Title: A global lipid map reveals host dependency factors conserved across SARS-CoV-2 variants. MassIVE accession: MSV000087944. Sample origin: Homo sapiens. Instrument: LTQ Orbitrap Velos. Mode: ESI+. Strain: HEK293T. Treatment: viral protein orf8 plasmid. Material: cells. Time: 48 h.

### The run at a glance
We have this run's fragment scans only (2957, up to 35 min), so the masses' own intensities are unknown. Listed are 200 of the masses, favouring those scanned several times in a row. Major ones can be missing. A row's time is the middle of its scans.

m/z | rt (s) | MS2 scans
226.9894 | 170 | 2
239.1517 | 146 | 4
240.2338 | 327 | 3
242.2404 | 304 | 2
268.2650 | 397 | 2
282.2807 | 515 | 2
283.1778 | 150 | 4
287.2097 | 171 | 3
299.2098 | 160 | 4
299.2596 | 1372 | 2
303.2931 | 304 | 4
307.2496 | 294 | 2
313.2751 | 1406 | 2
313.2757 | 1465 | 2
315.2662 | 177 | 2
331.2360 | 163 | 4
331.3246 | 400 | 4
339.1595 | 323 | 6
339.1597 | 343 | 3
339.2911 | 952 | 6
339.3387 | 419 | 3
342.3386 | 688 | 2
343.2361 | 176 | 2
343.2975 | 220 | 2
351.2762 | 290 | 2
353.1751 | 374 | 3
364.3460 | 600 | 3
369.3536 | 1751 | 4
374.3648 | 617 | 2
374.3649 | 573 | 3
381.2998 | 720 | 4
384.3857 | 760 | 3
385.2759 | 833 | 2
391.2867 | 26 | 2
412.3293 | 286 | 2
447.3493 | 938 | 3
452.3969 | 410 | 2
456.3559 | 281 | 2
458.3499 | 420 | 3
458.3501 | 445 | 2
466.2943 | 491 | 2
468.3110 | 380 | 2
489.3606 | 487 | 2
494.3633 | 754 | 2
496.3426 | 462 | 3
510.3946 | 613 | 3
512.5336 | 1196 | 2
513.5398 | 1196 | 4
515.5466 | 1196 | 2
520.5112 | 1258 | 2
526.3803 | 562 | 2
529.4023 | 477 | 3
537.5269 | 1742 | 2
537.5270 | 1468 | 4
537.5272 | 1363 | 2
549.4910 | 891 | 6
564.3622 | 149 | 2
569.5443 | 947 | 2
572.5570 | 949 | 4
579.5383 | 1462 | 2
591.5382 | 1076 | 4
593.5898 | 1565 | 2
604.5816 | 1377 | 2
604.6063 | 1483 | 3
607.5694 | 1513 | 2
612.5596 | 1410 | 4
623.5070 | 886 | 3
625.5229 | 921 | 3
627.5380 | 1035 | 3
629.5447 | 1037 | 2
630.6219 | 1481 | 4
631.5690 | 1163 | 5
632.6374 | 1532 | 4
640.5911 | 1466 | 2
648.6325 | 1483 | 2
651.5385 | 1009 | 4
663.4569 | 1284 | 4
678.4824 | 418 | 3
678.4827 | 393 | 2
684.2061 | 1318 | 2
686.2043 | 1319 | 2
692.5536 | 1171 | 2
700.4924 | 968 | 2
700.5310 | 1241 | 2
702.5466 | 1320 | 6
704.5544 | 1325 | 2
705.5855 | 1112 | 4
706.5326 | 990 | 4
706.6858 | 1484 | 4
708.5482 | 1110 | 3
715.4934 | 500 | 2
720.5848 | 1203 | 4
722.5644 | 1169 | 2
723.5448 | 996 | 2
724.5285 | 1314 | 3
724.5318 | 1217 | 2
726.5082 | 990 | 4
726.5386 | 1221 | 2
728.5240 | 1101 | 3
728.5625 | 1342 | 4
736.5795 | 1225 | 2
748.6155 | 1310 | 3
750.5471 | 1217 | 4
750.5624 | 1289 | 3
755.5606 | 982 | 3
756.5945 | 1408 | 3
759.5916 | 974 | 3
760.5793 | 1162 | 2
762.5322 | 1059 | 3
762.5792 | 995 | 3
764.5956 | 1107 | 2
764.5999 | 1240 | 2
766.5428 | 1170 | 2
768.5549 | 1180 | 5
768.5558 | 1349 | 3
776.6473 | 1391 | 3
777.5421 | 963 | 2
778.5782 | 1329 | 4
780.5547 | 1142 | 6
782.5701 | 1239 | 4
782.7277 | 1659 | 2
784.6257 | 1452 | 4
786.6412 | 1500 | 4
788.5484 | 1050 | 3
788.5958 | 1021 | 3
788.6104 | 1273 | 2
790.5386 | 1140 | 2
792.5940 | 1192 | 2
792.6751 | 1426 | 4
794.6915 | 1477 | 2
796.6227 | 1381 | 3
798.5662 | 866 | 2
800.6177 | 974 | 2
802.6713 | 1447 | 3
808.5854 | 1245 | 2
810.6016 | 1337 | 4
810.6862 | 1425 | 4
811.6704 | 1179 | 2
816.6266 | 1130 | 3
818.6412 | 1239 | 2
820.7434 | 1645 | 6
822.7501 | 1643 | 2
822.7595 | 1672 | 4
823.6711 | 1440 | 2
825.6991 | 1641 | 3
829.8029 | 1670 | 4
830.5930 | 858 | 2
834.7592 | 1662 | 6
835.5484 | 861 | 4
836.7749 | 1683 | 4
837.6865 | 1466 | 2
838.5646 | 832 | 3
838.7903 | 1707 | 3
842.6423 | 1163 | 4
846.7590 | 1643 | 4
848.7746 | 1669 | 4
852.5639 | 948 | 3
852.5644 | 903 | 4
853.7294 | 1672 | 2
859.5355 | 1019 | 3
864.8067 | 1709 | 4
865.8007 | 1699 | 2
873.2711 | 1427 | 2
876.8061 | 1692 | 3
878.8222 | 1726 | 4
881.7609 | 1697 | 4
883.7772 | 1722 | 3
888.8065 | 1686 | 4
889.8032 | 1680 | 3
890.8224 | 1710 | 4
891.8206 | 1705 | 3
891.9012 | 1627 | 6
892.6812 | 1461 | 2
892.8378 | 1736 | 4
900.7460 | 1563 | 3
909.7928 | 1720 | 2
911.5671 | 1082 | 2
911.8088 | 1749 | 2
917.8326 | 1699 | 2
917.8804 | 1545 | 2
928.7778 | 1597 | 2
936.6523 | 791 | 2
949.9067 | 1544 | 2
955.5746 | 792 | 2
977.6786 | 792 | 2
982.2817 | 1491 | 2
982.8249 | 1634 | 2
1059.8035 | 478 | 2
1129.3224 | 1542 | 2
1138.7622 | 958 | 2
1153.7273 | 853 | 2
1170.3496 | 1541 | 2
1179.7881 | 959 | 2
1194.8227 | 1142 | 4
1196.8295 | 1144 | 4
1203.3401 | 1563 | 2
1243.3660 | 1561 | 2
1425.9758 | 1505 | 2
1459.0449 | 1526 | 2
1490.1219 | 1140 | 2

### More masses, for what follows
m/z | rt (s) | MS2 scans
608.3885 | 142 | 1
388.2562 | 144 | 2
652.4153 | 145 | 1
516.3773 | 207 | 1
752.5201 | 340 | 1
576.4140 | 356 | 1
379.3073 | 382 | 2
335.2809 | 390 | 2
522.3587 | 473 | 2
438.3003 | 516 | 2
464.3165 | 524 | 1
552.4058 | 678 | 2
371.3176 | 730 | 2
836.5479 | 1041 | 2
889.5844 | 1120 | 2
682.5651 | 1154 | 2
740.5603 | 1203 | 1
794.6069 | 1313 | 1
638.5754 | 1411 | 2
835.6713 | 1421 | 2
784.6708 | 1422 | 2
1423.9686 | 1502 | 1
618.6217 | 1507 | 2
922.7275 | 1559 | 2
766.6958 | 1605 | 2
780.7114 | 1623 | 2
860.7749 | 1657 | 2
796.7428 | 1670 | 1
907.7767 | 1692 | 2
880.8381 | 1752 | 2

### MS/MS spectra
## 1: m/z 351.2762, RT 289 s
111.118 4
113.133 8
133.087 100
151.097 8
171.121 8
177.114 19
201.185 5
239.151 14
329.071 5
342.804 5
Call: Tentatively 3,6,9,12,15-Pentaoxatricosan-1-ol, CCCCCCCCOCCOCCOCCOCCOCCO (C18H38O6, [M+H]+).
Peak formulas, by exact mass:
111.118 C8H15+
113.133 C8H17+
133.087 C6H13O3+
151.097 C6H15O4+
177.114 C8H17O4+ loss of C10H22O2
239.151 C10H23O6+ loss of C8H16
Chance of each structure for C18H38O6 [M+H]+:
3,6,9,12,15-Pentaoxatricosan-1-ol, CCCCCCCCOCCOCCOCCOCCOCCO (0.69)
other (0.31)

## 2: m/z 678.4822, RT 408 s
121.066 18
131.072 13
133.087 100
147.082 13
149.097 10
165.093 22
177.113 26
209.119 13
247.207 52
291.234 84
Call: [M+NH4]+ of C35H64O11; a weak lead is CCCCCCCCCc1ccc(OCCOCCOCCOCCOCCOCCOCCOCCOCCOCCO)cc1 or something close to it. Likely class: Phenol ethers.
Peak formulas, by exact mass:
121.066 C8H9O+
131.072 C6H11O3+
133.087 C6H13O3+
147.082 C10H11O+
149.097 C10H13O+
165.093 C10H13O2+
177.113 C8H17O4+
209.119 C12H17O3+
247.207 C17H27O+
291.234 C19H31O2+
Chance of each structure for C35H64O11 [M+NH4]+:
CCCCCCCCCc1ccc(OCCOCCOCCOCCOCCOCCOCCOCCOCCOCCO)cc1 (0.34)
CC(C)CC(C)CC(C)c1ccc(OCCOCCOCCOCCOCCOCCOCCOCCOCCOCCO)cc1 (0.06)
CCC(C)CCC(CC)c1ccc(OCCOCCOCCOCCOCCOCCOCCOCCOCCOCCO)cc1 (0.06)
CCCCCCC(C)(C)c1ccc(OCCOCCOCCOCCOCCOCCOCCOCCOCCOCCO)cc1 (0.04)
CC(C)CCCCCCc1ccc(OCCOCCOCCOCCOCCOCCOCCOCCOCCOCCO)cc1 (0.03)
other (0.47)

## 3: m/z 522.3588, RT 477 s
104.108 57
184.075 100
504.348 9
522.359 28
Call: Level 3: LPC 18:1 | C26H52NO7P | [M+H]+.
Peak formulas, by exact mass:
104.108 C5H14NO+
184.075 C5H15NO4P+
504.348 C26H51NO6P+ loss of H2O
522.359 C26H53NO7P+ precursor

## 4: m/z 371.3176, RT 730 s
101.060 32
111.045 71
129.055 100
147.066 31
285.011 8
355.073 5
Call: [M+H]+ of C22H42O4, probably Di(2-ethylhexyl) adipate, CCCCC(CC)COC(=O)CCCCC(=O)OCC(CC)CCCC.
Peak formulas, by exact mass:
101.060 C5H9O2+
111.045 C6H7O2+
129.055 C6H9O3+
147.066 C6H11O4+
Chance of each structure for C22H42O4 [M+H]+:
Di(2-ethylhexyl) adipate, CCCCC(CC)COC(=O)CCCCC(=O)OCC(CC)CCCC (0.76)
Dioctyl adipate, CCCCCCCCOC(=O)CCCCC(=O)OCCCCCCCC (0.07)
other (0.17)

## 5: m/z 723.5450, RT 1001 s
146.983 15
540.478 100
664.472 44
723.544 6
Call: [M+Na]+ of SM 34:2;O2, C39H77N2O6P.
Peak formulas, by exact mass:
146.983 C2H5NaO4P+
540.478 C34H63NNaO2+ loss of C5H14NO4P
664.472 C36H68NNaO6P+ loss of C3H9N
723.544 C39H77N2NaO6P+ precursor

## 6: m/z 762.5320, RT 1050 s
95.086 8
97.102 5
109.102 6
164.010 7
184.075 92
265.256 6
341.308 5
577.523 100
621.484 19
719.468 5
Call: phosphatidylserine; PS 34:1; C40H76NO10P; [M+H]+. Only the total of carbons and double bonds is known.
Peak formulas, by exact mass:
95.086 C7H11+
97.102 C7H13+
109.102 C8H13+
341.308 C21H41O3+
577.523 C37H69O4+ loss of C3H8NO6P

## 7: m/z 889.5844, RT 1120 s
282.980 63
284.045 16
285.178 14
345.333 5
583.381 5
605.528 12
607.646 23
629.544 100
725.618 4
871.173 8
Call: Likely the lipid PI 38:3 (C47H85O13P, [M+H]+).
Peak formulas, by exact mass:
583.381 C32H56O7P+

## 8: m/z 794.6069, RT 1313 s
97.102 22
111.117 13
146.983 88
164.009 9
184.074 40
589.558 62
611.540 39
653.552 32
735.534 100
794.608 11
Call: Tentatively the lipid PC O-36:2 (C44H86NO7P, [M+Na]+).
Peak formulas, by exact mass:
97.102 C7H13+
111.117 C8H15+
146.983 C2H5NaO4P+
164.009 C2H8NNaO4P+
611.540 C39H72NaO3+ loss of C5H14NO4P
735.534 C41H77NaO7P+ loss of C3H9N
794.608 C44H86NNaO7P+ precursor

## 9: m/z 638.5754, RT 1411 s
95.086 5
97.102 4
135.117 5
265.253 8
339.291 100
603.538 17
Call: Fragments are those of a diacylglycerol. Mass fits DG 18:1_18:1, C39H72O5, as [M+NH4]+.
Peak formulas, by exact mass:
95.086 C7H11+
97.102 C7H13+
135.117 C10H15+
265.253 C18H33O+
339.291 C21H39O3+
603.538 C39H71O4+ loss of H2O + NH3

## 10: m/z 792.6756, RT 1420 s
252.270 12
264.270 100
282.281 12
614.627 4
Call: Likely the lipid HexCer 42:2;O2 (C48H91NO8, [M+H-H2O]+).
Peak formulas, by exact mass:
252.270 C17H34N+
264.270 C18H34N+
282.281 C18H36NO+
614.627 C42H80NO+ loss of C6H10O6

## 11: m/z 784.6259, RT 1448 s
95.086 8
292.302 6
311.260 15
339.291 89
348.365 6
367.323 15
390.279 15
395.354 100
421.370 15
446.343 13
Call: [M+H]+ of PE O-40:3, C45H86NO7P.
Peak formulas, by exact mass:
95.086 C7H11+
292.302 C20H38N+
311.260 C19H35O3+
339.291 C21H39O3+
348.365 C24H46N+
367.323 C23H43O3+
390.279 C20H41NO4P+
395.354 C25H47O3+
421.370 C27H49O3+
446.343 C24H49NO4P+

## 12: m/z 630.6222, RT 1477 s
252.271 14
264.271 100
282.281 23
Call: ceramide; Cer 18:1;O2/24:1; C42H81NO3; [M+H-H2O]+.
Peak formulas, by exact mass:
252.271 C17H34N+
264.271 C18H34N+
282.281 C18H36NO+

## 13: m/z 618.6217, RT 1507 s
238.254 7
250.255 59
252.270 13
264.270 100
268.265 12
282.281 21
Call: Level 3: Cer 41:1;O2 | C41H81NO3 | [M+H-H2O]+. Sum composition; the individual chains are not resolved.
Peak formulas, by exact mass:
238.254 C16H32N+
250.255 C17H32N+
252.270 C17H34N+
264.270 C18H34N+
268.265 C17H34NO+
282.281 C18H36NO+

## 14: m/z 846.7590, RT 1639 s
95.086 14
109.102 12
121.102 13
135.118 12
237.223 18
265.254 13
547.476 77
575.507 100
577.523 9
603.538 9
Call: [M+NH4]+ of TG 50:3, C53H96O6 (rule-based lipid annotation).
Peak formulas, by exact mass:
95.086 C7H11+
109.102 C8H13+
121.102 C9H13+
135.118 C10H15+
237.223 C16H29O+
265.254 C18H33O+
547.476 C35H63O4+
575.507 C37H67O4+
577.523 C37H69O4+
603.538 C39H71O4+

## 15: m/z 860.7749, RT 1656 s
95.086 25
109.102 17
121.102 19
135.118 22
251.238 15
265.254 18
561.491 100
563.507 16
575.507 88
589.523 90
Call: Level 3: TG 51:3 | C54H98O6 | [M+NH4]+.
Peak formulas, by exact mass:
95.086 C7H11+
109.102 C8H13+
121.102 C9H13+
135.118 C10H15+
251.238 C17H31O+
265.254 C18H33O+
561.491 C36H65O4+
563.507 C36H67O4+
575.507 C37H67O4+
589.523 C38H69O4+

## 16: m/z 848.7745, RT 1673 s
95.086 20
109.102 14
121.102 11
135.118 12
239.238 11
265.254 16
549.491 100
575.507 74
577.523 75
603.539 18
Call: [M+NH4]+ of TG 50:2, C53H98O6 (rule-based lipid annotation).
Peak formulas, by exact mass:
95.086 C7H11+
109.102 C8H13+
121.102 C9H13+
135.118 C10H15+
239.238 C16H31O+
265.254 C18H33O+
549.491 C35H65O4+
575.507 C37H67O4+
577.523 C37H69O4+
603.539 C39H71O4+

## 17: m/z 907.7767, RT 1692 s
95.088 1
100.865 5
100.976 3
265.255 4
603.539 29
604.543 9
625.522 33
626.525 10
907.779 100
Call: Level 3: C57H104O6 | [M+Na]+ | TG 54:3 or isomer. Belongs to triacylglycerol.
Peak formulas, by exact mass:
265.255 C18H33O+
603.539 C39H71O4+
907.779 C57H104NaO6+ precursor

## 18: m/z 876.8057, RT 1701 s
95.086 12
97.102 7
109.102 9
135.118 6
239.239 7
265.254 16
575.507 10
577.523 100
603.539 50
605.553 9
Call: Level 3: TG 52:2 | C55H102O6 | [M+NH4]+. Only the total of carbons and double bonds is known.
Peak formulas, by exact mass:
95.086 C7H11+
97.102 C7H13+
109.102 C8H13+
135.118 C10H15+
239.239 C16H31O+
265.254 C18H33O+
575.507 C37H67O4+
577.523 C37H69O4+
603.539 C39H71O4+
605.553 C39H73O4+

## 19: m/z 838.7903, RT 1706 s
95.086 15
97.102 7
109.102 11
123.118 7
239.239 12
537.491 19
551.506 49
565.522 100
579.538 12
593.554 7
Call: Level 3: TG 49:0 | C52H100O6 | [M+NH4]+.
Peak formulas, by exact mass:
95.086 C7H11+
97.102 C7H13+
109.102 C8H13+
123.118 C9H15+
239.239 C16H31O+
537.491 C34H65O4+
551.506 C35H67O4+
565.522 C36H69O4+
579.538 C37H71O4+
593.554 C38H73O4+

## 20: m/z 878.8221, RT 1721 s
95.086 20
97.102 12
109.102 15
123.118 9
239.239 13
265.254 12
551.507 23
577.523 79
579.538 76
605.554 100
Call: Lipid: TG 52:1 (C55H104O6, [M+NH4]+).
Peak formulas, by exact mass:
95.086 C7H11+
97.102 C7H13+
109.102 C8H13+
123.118 C9H15+
239.239 C16H31O+
265.254 C18H33O+
551.507 C35H67O4+
577.523 C37H69O4+
579.538 C37H71O4+
605.554 C39H73O4+

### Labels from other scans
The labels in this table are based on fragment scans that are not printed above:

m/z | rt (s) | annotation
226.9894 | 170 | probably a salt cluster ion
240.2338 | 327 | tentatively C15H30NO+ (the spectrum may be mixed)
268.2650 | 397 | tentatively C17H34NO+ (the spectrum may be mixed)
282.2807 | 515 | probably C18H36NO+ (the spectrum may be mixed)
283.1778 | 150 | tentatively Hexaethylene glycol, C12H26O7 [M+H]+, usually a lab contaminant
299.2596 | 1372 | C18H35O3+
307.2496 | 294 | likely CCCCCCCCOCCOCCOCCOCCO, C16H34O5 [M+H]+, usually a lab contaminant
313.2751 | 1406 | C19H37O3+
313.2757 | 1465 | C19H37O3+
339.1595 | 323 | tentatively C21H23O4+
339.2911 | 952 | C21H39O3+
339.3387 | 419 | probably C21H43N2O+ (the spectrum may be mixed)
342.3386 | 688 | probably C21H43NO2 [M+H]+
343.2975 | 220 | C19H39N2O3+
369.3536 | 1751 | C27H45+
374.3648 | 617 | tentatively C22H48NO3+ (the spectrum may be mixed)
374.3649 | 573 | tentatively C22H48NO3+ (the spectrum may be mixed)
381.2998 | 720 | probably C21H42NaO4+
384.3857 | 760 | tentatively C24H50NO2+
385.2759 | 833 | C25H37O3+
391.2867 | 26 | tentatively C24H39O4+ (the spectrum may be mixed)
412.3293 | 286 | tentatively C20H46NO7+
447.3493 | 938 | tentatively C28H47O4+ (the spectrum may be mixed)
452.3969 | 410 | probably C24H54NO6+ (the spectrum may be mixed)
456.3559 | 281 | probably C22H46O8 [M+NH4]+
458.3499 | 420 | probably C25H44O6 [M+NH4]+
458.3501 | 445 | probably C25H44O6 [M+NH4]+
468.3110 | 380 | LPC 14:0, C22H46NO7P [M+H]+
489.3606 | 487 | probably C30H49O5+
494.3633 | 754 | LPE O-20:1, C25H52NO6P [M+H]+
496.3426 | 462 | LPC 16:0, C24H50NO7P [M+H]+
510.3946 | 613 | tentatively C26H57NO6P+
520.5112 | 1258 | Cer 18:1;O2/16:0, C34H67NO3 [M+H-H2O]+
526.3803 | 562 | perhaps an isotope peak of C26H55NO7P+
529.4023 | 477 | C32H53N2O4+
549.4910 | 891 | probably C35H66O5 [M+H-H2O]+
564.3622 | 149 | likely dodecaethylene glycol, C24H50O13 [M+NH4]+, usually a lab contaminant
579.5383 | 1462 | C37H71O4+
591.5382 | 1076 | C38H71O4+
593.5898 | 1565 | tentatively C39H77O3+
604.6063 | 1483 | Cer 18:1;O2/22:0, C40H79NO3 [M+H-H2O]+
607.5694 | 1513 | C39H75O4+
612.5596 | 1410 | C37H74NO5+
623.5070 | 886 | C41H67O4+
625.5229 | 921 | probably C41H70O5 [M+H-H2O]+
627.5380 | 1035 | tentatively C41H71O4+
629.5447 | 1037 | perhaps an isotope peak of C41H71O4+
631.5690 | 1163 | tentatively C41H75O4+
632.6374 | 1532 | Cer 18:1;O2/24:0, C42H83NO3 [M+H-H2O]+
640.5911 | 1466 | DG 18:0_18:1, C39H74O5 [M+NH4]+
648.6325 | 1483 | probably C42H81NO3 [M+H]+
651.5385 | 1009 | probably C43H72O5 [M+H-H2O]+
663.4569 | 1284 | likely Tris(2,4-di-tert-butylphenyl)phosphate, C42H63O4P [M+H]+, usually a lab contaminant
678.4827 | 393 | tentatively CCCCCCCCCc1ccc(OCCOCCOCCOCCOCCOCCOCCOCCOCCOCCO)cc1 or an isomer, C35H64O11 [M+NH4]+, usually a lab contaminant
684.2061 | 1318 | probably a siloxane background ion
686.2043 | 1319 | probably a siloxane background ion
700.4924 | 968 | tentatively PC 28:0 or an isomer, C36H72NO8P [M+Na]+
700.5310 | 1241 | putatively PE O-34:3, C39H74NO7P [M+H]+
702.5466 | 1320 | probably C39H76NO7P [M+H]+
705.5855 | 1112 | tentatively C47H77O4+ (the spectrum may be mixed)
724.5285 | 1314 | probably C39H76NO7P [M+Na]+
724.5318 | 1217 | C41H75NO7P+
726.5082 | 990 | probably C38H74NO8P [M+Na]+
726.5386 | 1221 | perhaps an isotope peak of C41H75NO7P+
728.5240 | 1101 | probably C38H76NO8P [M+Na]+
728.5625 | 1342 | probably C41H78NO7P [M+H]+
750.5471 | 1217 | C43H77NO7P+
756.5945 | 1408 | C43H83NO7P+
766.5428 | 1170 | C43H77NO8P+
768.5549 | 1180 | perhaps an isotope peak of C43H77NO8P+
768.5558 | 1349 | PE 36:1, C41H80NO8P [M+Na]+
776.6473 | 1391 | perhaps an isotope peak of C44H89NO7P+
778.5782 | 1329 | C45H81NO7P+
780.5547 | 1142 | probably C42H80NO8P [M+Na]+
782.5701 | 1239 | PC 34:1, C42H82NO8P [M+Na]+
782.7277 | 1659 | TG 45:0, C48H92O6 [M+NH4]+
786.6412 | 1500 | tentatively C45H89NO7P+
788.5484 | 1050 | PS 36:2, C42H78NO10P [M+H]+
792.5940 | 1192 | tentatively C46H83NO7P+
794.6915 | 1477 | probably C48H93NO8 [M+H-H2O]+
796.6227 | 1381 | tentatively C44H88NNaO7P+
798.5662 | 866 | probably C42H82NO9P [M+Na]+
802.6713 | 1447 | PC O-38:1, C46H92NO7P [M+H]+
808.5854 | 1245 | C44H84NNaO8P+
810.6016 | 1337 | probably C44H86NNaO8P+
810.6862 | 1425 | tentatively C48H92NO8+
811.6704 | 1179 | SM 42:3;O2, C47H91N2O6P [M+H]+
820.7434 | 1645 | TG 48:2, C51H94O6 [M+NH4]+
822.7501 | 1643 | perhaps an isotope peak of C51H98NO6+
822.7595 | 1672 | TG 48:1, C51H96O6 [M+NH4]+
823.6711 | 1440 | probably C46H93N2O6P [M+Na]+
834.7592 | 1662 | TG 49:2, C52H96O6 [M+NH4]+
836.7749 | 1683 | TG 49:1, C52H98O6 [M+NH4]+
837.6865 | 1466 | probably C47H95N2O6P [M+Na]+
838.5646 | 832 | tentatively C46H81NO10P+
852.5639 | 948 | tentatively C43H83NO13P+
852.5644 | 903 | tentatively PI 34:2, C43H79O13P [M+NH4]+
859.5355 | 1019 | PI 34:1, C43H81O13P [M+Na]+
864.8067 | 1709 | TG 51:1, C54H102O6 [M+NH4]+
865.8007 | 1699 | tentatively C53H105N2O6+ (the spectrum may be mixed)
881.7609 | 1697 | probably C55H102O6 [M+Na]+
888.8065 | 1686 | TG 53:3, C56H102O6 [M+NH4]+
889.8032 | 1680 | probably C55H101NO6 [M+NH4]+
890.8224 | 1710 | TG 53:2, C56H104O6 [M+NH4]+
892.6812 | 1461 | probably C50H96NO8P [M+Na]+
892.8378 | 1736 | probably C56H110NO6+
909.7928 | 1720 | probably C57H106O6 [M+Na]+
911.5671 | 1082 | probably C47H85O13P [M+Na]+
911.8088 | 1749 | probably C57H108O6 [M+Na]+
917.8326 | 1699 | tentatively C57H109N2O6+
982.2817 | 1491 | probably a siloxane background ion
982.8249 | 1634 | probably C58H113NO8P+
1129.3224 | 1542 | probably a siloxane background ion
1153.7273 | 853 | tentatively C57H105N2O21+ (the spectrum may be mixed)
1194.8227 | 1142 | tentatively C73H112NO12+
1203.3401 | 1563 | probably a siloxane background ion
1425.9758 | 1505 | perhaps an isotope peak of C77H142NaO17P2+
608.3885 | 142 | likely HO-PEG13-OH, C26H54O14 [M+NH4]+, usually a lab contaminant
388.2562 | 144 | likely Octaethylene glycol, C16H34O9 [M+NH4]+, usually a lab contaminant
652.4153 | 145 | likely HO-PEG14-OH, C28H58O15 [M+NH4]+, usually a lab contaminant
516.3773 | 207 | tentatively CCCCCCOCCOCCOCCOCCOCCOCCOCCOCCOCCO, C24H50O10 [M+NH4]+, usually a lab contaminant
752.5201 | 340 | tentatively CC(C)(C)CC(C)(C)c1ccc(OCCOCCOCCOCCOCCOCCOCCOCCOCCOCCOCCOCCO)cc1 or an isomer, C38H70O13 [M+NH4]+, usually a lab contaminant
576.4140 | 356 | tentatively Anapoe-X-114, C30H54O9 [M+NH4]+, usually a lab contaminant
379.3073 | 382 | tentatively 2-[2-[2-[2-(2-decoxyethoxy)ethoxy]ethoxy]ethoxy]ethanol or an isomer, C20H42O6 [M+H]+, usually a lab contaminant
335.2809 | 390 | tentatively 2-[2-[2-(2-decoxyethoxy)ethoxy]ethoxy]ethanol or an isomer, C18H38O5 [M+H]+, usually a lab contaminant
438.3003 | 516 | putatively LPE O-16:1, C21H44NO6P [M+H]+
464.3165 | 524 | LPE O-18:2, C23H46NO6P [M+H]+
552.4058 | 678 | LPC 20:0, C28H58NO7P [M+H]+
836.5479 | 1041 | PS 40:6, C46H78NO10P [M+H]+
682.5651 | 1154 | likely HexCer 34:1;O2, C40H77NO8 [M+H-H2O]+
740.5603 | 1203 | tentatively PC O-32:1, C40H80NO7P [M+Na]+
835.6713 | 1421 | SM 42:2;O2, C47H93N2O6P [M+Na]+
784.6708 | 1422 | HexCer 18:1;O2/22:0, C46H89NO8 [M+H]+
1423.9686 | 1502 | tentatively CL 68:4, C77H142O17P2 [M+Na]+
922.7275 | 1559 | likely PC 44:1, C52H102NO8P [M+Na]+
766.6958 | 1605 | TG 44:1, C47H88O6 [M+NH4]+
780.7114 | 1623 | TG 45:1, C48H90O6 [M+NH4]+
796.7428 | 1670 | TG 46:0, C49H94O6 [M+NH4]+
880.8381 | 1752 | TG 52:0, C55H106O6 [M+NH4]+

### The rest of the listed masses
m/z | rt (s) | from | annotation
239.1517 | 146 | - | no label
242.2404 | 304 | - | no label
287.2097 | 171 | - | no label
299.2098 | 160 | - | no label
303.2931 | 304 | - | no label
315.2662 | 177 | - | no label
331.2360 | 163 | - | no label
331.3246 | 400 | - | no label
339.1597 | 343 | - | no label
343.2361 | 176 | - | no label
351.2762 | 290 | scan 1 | tentatively 3,6,9,12,15-Pentaoxatricosan-1-ol, C18H38O6 [M+H]+, usually a lab contaminant
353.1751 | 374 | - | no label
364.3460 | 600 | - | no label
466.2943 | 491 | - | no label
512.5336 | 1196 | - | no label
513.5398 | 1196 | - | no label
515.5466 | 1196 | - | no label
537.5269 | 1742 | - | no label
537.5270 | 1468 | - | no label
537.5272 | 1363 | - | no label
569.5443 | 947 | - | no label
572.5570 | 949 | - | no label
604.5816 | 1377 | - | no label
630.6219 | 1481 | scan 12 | Cer 18:1;O2/24:1, C42H81NO3 [M+H-H2O]+
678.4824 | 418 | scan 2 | tentatively CCCCCCCCCc1ccc(OCCOCCOCCOCCOCCOCCOCCOCCOCCOCCO)cc1 or an isomer, C35H64O11 [M+NH4]+, usually a lab contaminant
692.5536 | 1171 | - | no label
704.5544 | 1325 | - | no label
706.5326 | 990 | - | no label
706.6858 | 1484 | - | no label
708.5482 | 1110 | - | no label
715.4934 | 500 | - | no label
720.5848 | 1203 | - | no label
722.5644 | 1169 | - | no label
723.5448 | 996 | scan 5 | SM 34:2;O2, C39H77N2O6P [M+Na]+
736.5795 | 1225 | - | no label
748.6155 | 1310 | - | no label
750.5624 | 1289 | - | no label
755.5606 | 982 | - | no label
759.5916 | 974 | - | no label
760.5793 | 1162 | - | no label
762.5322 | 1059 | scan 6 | PS 34:1, C40H76NO10P [M+H]+
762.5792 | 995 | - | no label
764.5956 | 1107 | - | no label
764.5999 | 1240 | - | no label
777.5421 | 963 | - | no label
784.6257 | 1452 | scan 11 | PE O-40:3, C45H86NO7P [M+H]+
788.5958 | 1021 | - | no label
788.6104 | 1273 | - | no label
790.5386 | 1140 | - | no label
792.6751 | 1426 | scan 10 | likely HexCer 42:2;O2, C48H91NO8 [M+H-H2O]+
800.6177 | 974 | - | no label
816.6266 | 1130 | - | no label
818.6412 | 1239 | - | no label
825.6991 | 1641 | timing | probably [M+Na]+ of the molecule that gives 820.7434 (TG 48:2)
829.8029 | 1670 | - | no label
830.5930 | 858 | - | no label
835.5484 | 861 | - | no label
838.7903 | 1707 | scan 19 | TG 49:0, C52H100O6 [M+NH4]+
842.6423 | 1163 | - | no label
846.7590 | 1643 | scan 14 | TG 50:3, C53H96O6 [M+NH4]+
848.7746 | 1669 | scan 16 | TG 50:2, C53H98O6 [M+NH4]+
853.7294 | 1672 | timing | probably [M+Na]+ of the molecule that gives 848.7746 (TG 50:2)
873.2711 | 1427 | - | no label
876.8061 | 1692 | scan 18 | TG 52:2, C55H102O6 [M+NH4]+
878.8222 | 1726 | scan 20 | TG 52:1, C55H104O6 [M+NH4]+
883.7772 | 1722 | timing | probably [M+Na]+ of the molecule that gives 878.8222 (TG 52:1)
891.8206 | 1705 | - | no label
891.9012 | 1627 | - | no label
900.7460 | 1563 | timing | probably [M+H]+ of the molecule that gives 922.7275 (likely PC 44:1)
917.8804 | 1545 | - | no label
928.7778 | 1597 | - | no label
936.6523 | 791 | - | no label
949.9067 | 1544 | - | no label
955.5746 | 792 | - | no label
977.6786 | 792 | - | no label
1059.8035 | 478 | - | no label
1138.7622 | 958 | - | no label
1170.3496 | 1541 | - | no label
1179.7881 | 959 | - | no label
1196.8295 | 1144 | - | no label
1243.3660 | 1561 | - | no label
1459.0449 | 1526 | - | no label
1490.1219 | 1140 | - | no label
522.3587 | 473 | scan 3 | LPC 18:1, C26H52NO7P [M+H]+
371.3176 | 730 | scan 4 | likely Di(2-ethylhexyl) adipate, C22H42O4 [M+H]+, usually a lab contaminant
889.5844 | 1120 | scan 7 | likely PI 38:3, C47H85O13P [M+H]+
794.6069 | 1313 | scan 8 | tentatively PC O-36:2, C44H86NO7P [M+Na]+
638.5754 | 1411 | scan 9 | DG 18:1_18:1, C39H72O5 [M+NH4]+
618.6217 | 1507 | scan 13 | Cer 41:1;O2, C41H81NO3 [M+H-H2O]+
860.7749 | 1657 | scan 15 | TG 51:3, C54H98O6 [M+NH4]+
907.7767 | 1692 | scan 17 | tentatively TG 54:3 or an isomer, C57H104O6 [M+Na]+

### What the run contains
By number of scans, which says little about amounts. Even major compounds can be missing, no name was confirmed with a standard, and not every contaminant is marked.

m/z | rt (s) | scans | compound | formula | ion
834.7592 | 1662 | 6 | TG 49:2 | C52H96O6 | [M+NH4]+
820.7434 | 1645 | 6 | TG 48:2 | C51H94O6 | [M+NH4]+
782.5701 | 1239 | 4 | PC 34:1 | C42H82NO8P | [M+Na]+
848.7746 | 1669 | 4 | TG 50:2 | C53H98O6 | [M+NH4]+
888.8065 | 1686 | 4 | TG 53:3 | C56H102O6 | [M+NH4]+
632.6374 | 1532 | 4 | Cer 18:1;O2/24:0 | C42H83NO3 | [M+H-H2O]+
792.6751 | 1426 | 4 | likely HexCer 42:2;O2 | C48H91NO8 | [M+H-H2O]+
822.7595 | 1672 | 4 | TG 48:1 | C51H96O6 | [M+NH4]+
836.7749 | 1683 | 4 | TG 49:1 | C52H98O6 | [M+NH4]+
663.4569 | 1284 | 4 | likely Tris(2,4-di-tert-butylphenyl)phosphate, usually a lab contaminant | C42H63O4P | [M+H]+
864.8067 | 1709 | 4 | TG 51:1 | C54H102O6 | [M+NH4]+
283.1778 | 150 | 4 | tentatively Hexaethylene glycol, usually a lab contaminant | C12H26O7 | [M+H]+
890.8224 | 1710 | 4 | TG 53:2 | C56H104O6 | [M+NH4]+
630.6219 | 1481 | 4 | Cer 18:1;O2/24:1 | C42H81NO3 | [M+H-H2O]+
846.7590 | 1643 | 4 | TG 50:3 | C53H96O6 | [M+NH4]+
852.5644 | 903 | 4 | tentatively PI 34:2 | C43H79O13P | [M+NH4]+
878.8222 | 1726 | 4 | TG 52:1 | C55H104O6 | [M+NH4]+
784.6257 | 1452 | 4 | PE O-40:3 | C45H86NO7P | [M+H]+
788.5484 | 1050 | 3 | PS 36:2 | C42H78NO10P | [M+H]+
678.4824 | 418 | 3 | tentatively CCCCCCCCCc1ccc(OCCOCCOCCOCCOCCOCCOCCOCCOCCOCCO)cc1 or an isomer, usually a lab contaminant | C35H64O11 | [M+NH4]+
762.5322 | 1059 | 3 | PS 34:1 | C40H76NO10P | [M+H]+
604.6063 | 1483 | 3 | Cer 18:1;O2/22:0 | C40H79NO3 | [M+H-H2O]+
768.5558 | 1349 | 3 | PE 36:1 | C41H80NO8P | [M+Na]+
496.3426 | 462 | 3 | LPC 16:0 | C24H50NO7P | [M+H]+
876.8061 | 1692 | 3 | TG 52:2 | C55H102O6 | [M+NH4]+
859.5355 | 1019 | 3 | PI 34:1 | C43H81O13P | [M+Na]+
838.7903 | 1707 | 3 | TG 49:0 | C52H100O6 | [M+NH4]+
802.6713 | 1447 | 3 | PC O-38:1 | C46H92NO7P | [M+H]+
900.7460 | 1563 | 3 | likely PC 44:1 | C52H102NO8P | probably [M+H]+
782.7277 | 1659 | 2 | TG 45:0 | C48H92O6 | [M+NH4]+
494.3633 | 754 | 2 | LPE O-20:1 | C25H52NO6P | [M+H]+
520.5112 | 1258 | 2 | Cer 18:1;O2/16:0 | C34H67NO3 | [M+H-H2O]+
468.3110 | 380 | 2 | LPC 14:0 | C22H46NO7P | [M+H]+
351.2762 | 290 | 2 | tentatively 3,6,9,12,15-Pentaoxatricosan-1-ol, usually a lab contaminant | C18H38O6 | [M+H]+
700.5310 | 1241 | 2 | putatively PE O-34:3 | C39H74NO7P | [M+H]+
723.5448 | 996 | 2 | SM 34:2;O2 | C39H77N2O6P | [M+Na]+
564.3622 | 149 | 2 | likely dodecaethylene glycol, usually a lab contaminant | C24H50O13 | [M+NH4]+
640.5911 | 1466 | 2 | DG 18:0_18:1 | C39H74O5 | [M+NH4]+
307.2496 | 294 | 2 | likely CCCCCCCCOCCOCCOCCOCCO, usually a lab contaminant | C16H34O5 | [M+H]+
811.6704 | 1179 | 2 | SM 42:3;O2 | C47H91N2O6P | [M+H]+
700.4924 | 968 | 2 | tentatively PC 28:0 or an isomer | C36H72NO8P | [M+Na]+
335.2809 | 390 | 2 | tentatively 2-[2-[2-(2-decoxyethoxy)ethoxy]ethoxy]ethanol or an isomer, usually a lab contaminant | C18H38O5 | [M+H]+
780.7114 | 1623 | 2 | TG 45:1 | C48H90O6 | [M+NH4]+
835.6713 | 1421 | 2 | SM 42:2;O2 | C47H93N2O6P | [M+Na]+
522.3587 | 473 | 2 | LPC 18:1 | C26H52NO7P | [M+H]+
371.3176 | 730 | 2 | likely Di(2-ethylhexyl) adipate, usually a lab contaminant | C22H42O4 | [M+H]+
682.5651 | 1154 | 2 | likely HexCer 34:1;O2 | C40H77NO8 | [M+H-H2O]+
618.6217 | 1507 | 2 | Cer 41:1;O2 | C41H81NO3 | [M+H-H2O]+
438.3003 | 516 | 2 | putatively LPE O-16:1 | C21H44NO6P | [M+H]+
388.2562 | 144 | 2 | likely Octaethylene glycol, usually a lab contaminant | C16H34O9 | [M+NH4]+
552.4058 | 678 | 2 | LPC 20:0 | C28H58NO7P | [M+H]+
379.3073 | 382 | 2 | tentatively 2-[2-[2-[2-(2-decoxyethoxy)ethoxy]ethoxy]ethoxy]ethanol or an isomer, usually a lab contaminant | C20H42O6 | [M+H]+
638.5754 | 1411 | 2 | DG 18:1_18:1 | C39H72O5 | [M+NH4]+
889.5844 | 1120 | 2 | likely PI 38:3 | C47H85O13P | [M+H]+
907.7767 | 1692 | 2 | tentatively TG 54:3 or an isomer | C57H104O6 | [M+Na]+
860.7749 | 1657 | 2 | TG 51:3 | C54H98O6 | [M+NH4]+
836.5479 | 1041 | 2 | PS 40:6 | C46H78NO10P | [M+H]+
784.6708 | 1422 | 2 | HexCer 18:1;O2/22:0 | C46H89NO8 | [M+H]+
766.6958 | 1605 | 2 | TG 44:1 | C47H88O6 | [M+NH4]+
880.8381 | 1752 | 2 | TG 52:0 | C55H106O6 | [M+NH4]+
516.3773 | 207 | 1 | tentatively CCCCCCOCCOCCOCCOCCOCCOCCOCCOCCOCCO, usually a lab contaminant | C24H50O10 | [M+NH4]+
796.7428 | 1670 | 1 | TG 46:0 | C49H94O6 | [M+NH4]+
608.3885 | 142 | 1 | likely HO-PEG13-OH, usually a lab contaminant | C26H54O14 | [M+NH4]+
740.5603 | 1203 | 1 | tentatively PC O-32:1 | C40H80NO7P | [M+Na]+
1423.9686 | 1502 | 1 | tentatively CL 68:4 | C77H142O17P2 | [M+Na]+
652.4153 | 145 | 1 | likely HO-PEG14-OH, usually a lab contaminant | C28H58O15 | [M+NH4]+
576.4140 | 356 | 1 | tentatively Anapoe-X-114, usually a lab contaminant | C30H54O9 | [M+NH4]+
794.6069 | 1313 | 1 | tentatively PC O-36:2 | C44H86NO7P | [M+Na]+
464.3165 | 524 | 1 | LPE O-18:2 | C23H46NO6P | [M+H]+
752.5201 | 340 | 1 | tentatively CC(C)(C)CC(C)(C)c1ccc(OCCOCCOCCOCCOCCOCCOCCOCCOCCOCCOCCOCCO)cc1 or an isomer, usually a lab contaminant | C38H70O13 | [M+NH4]+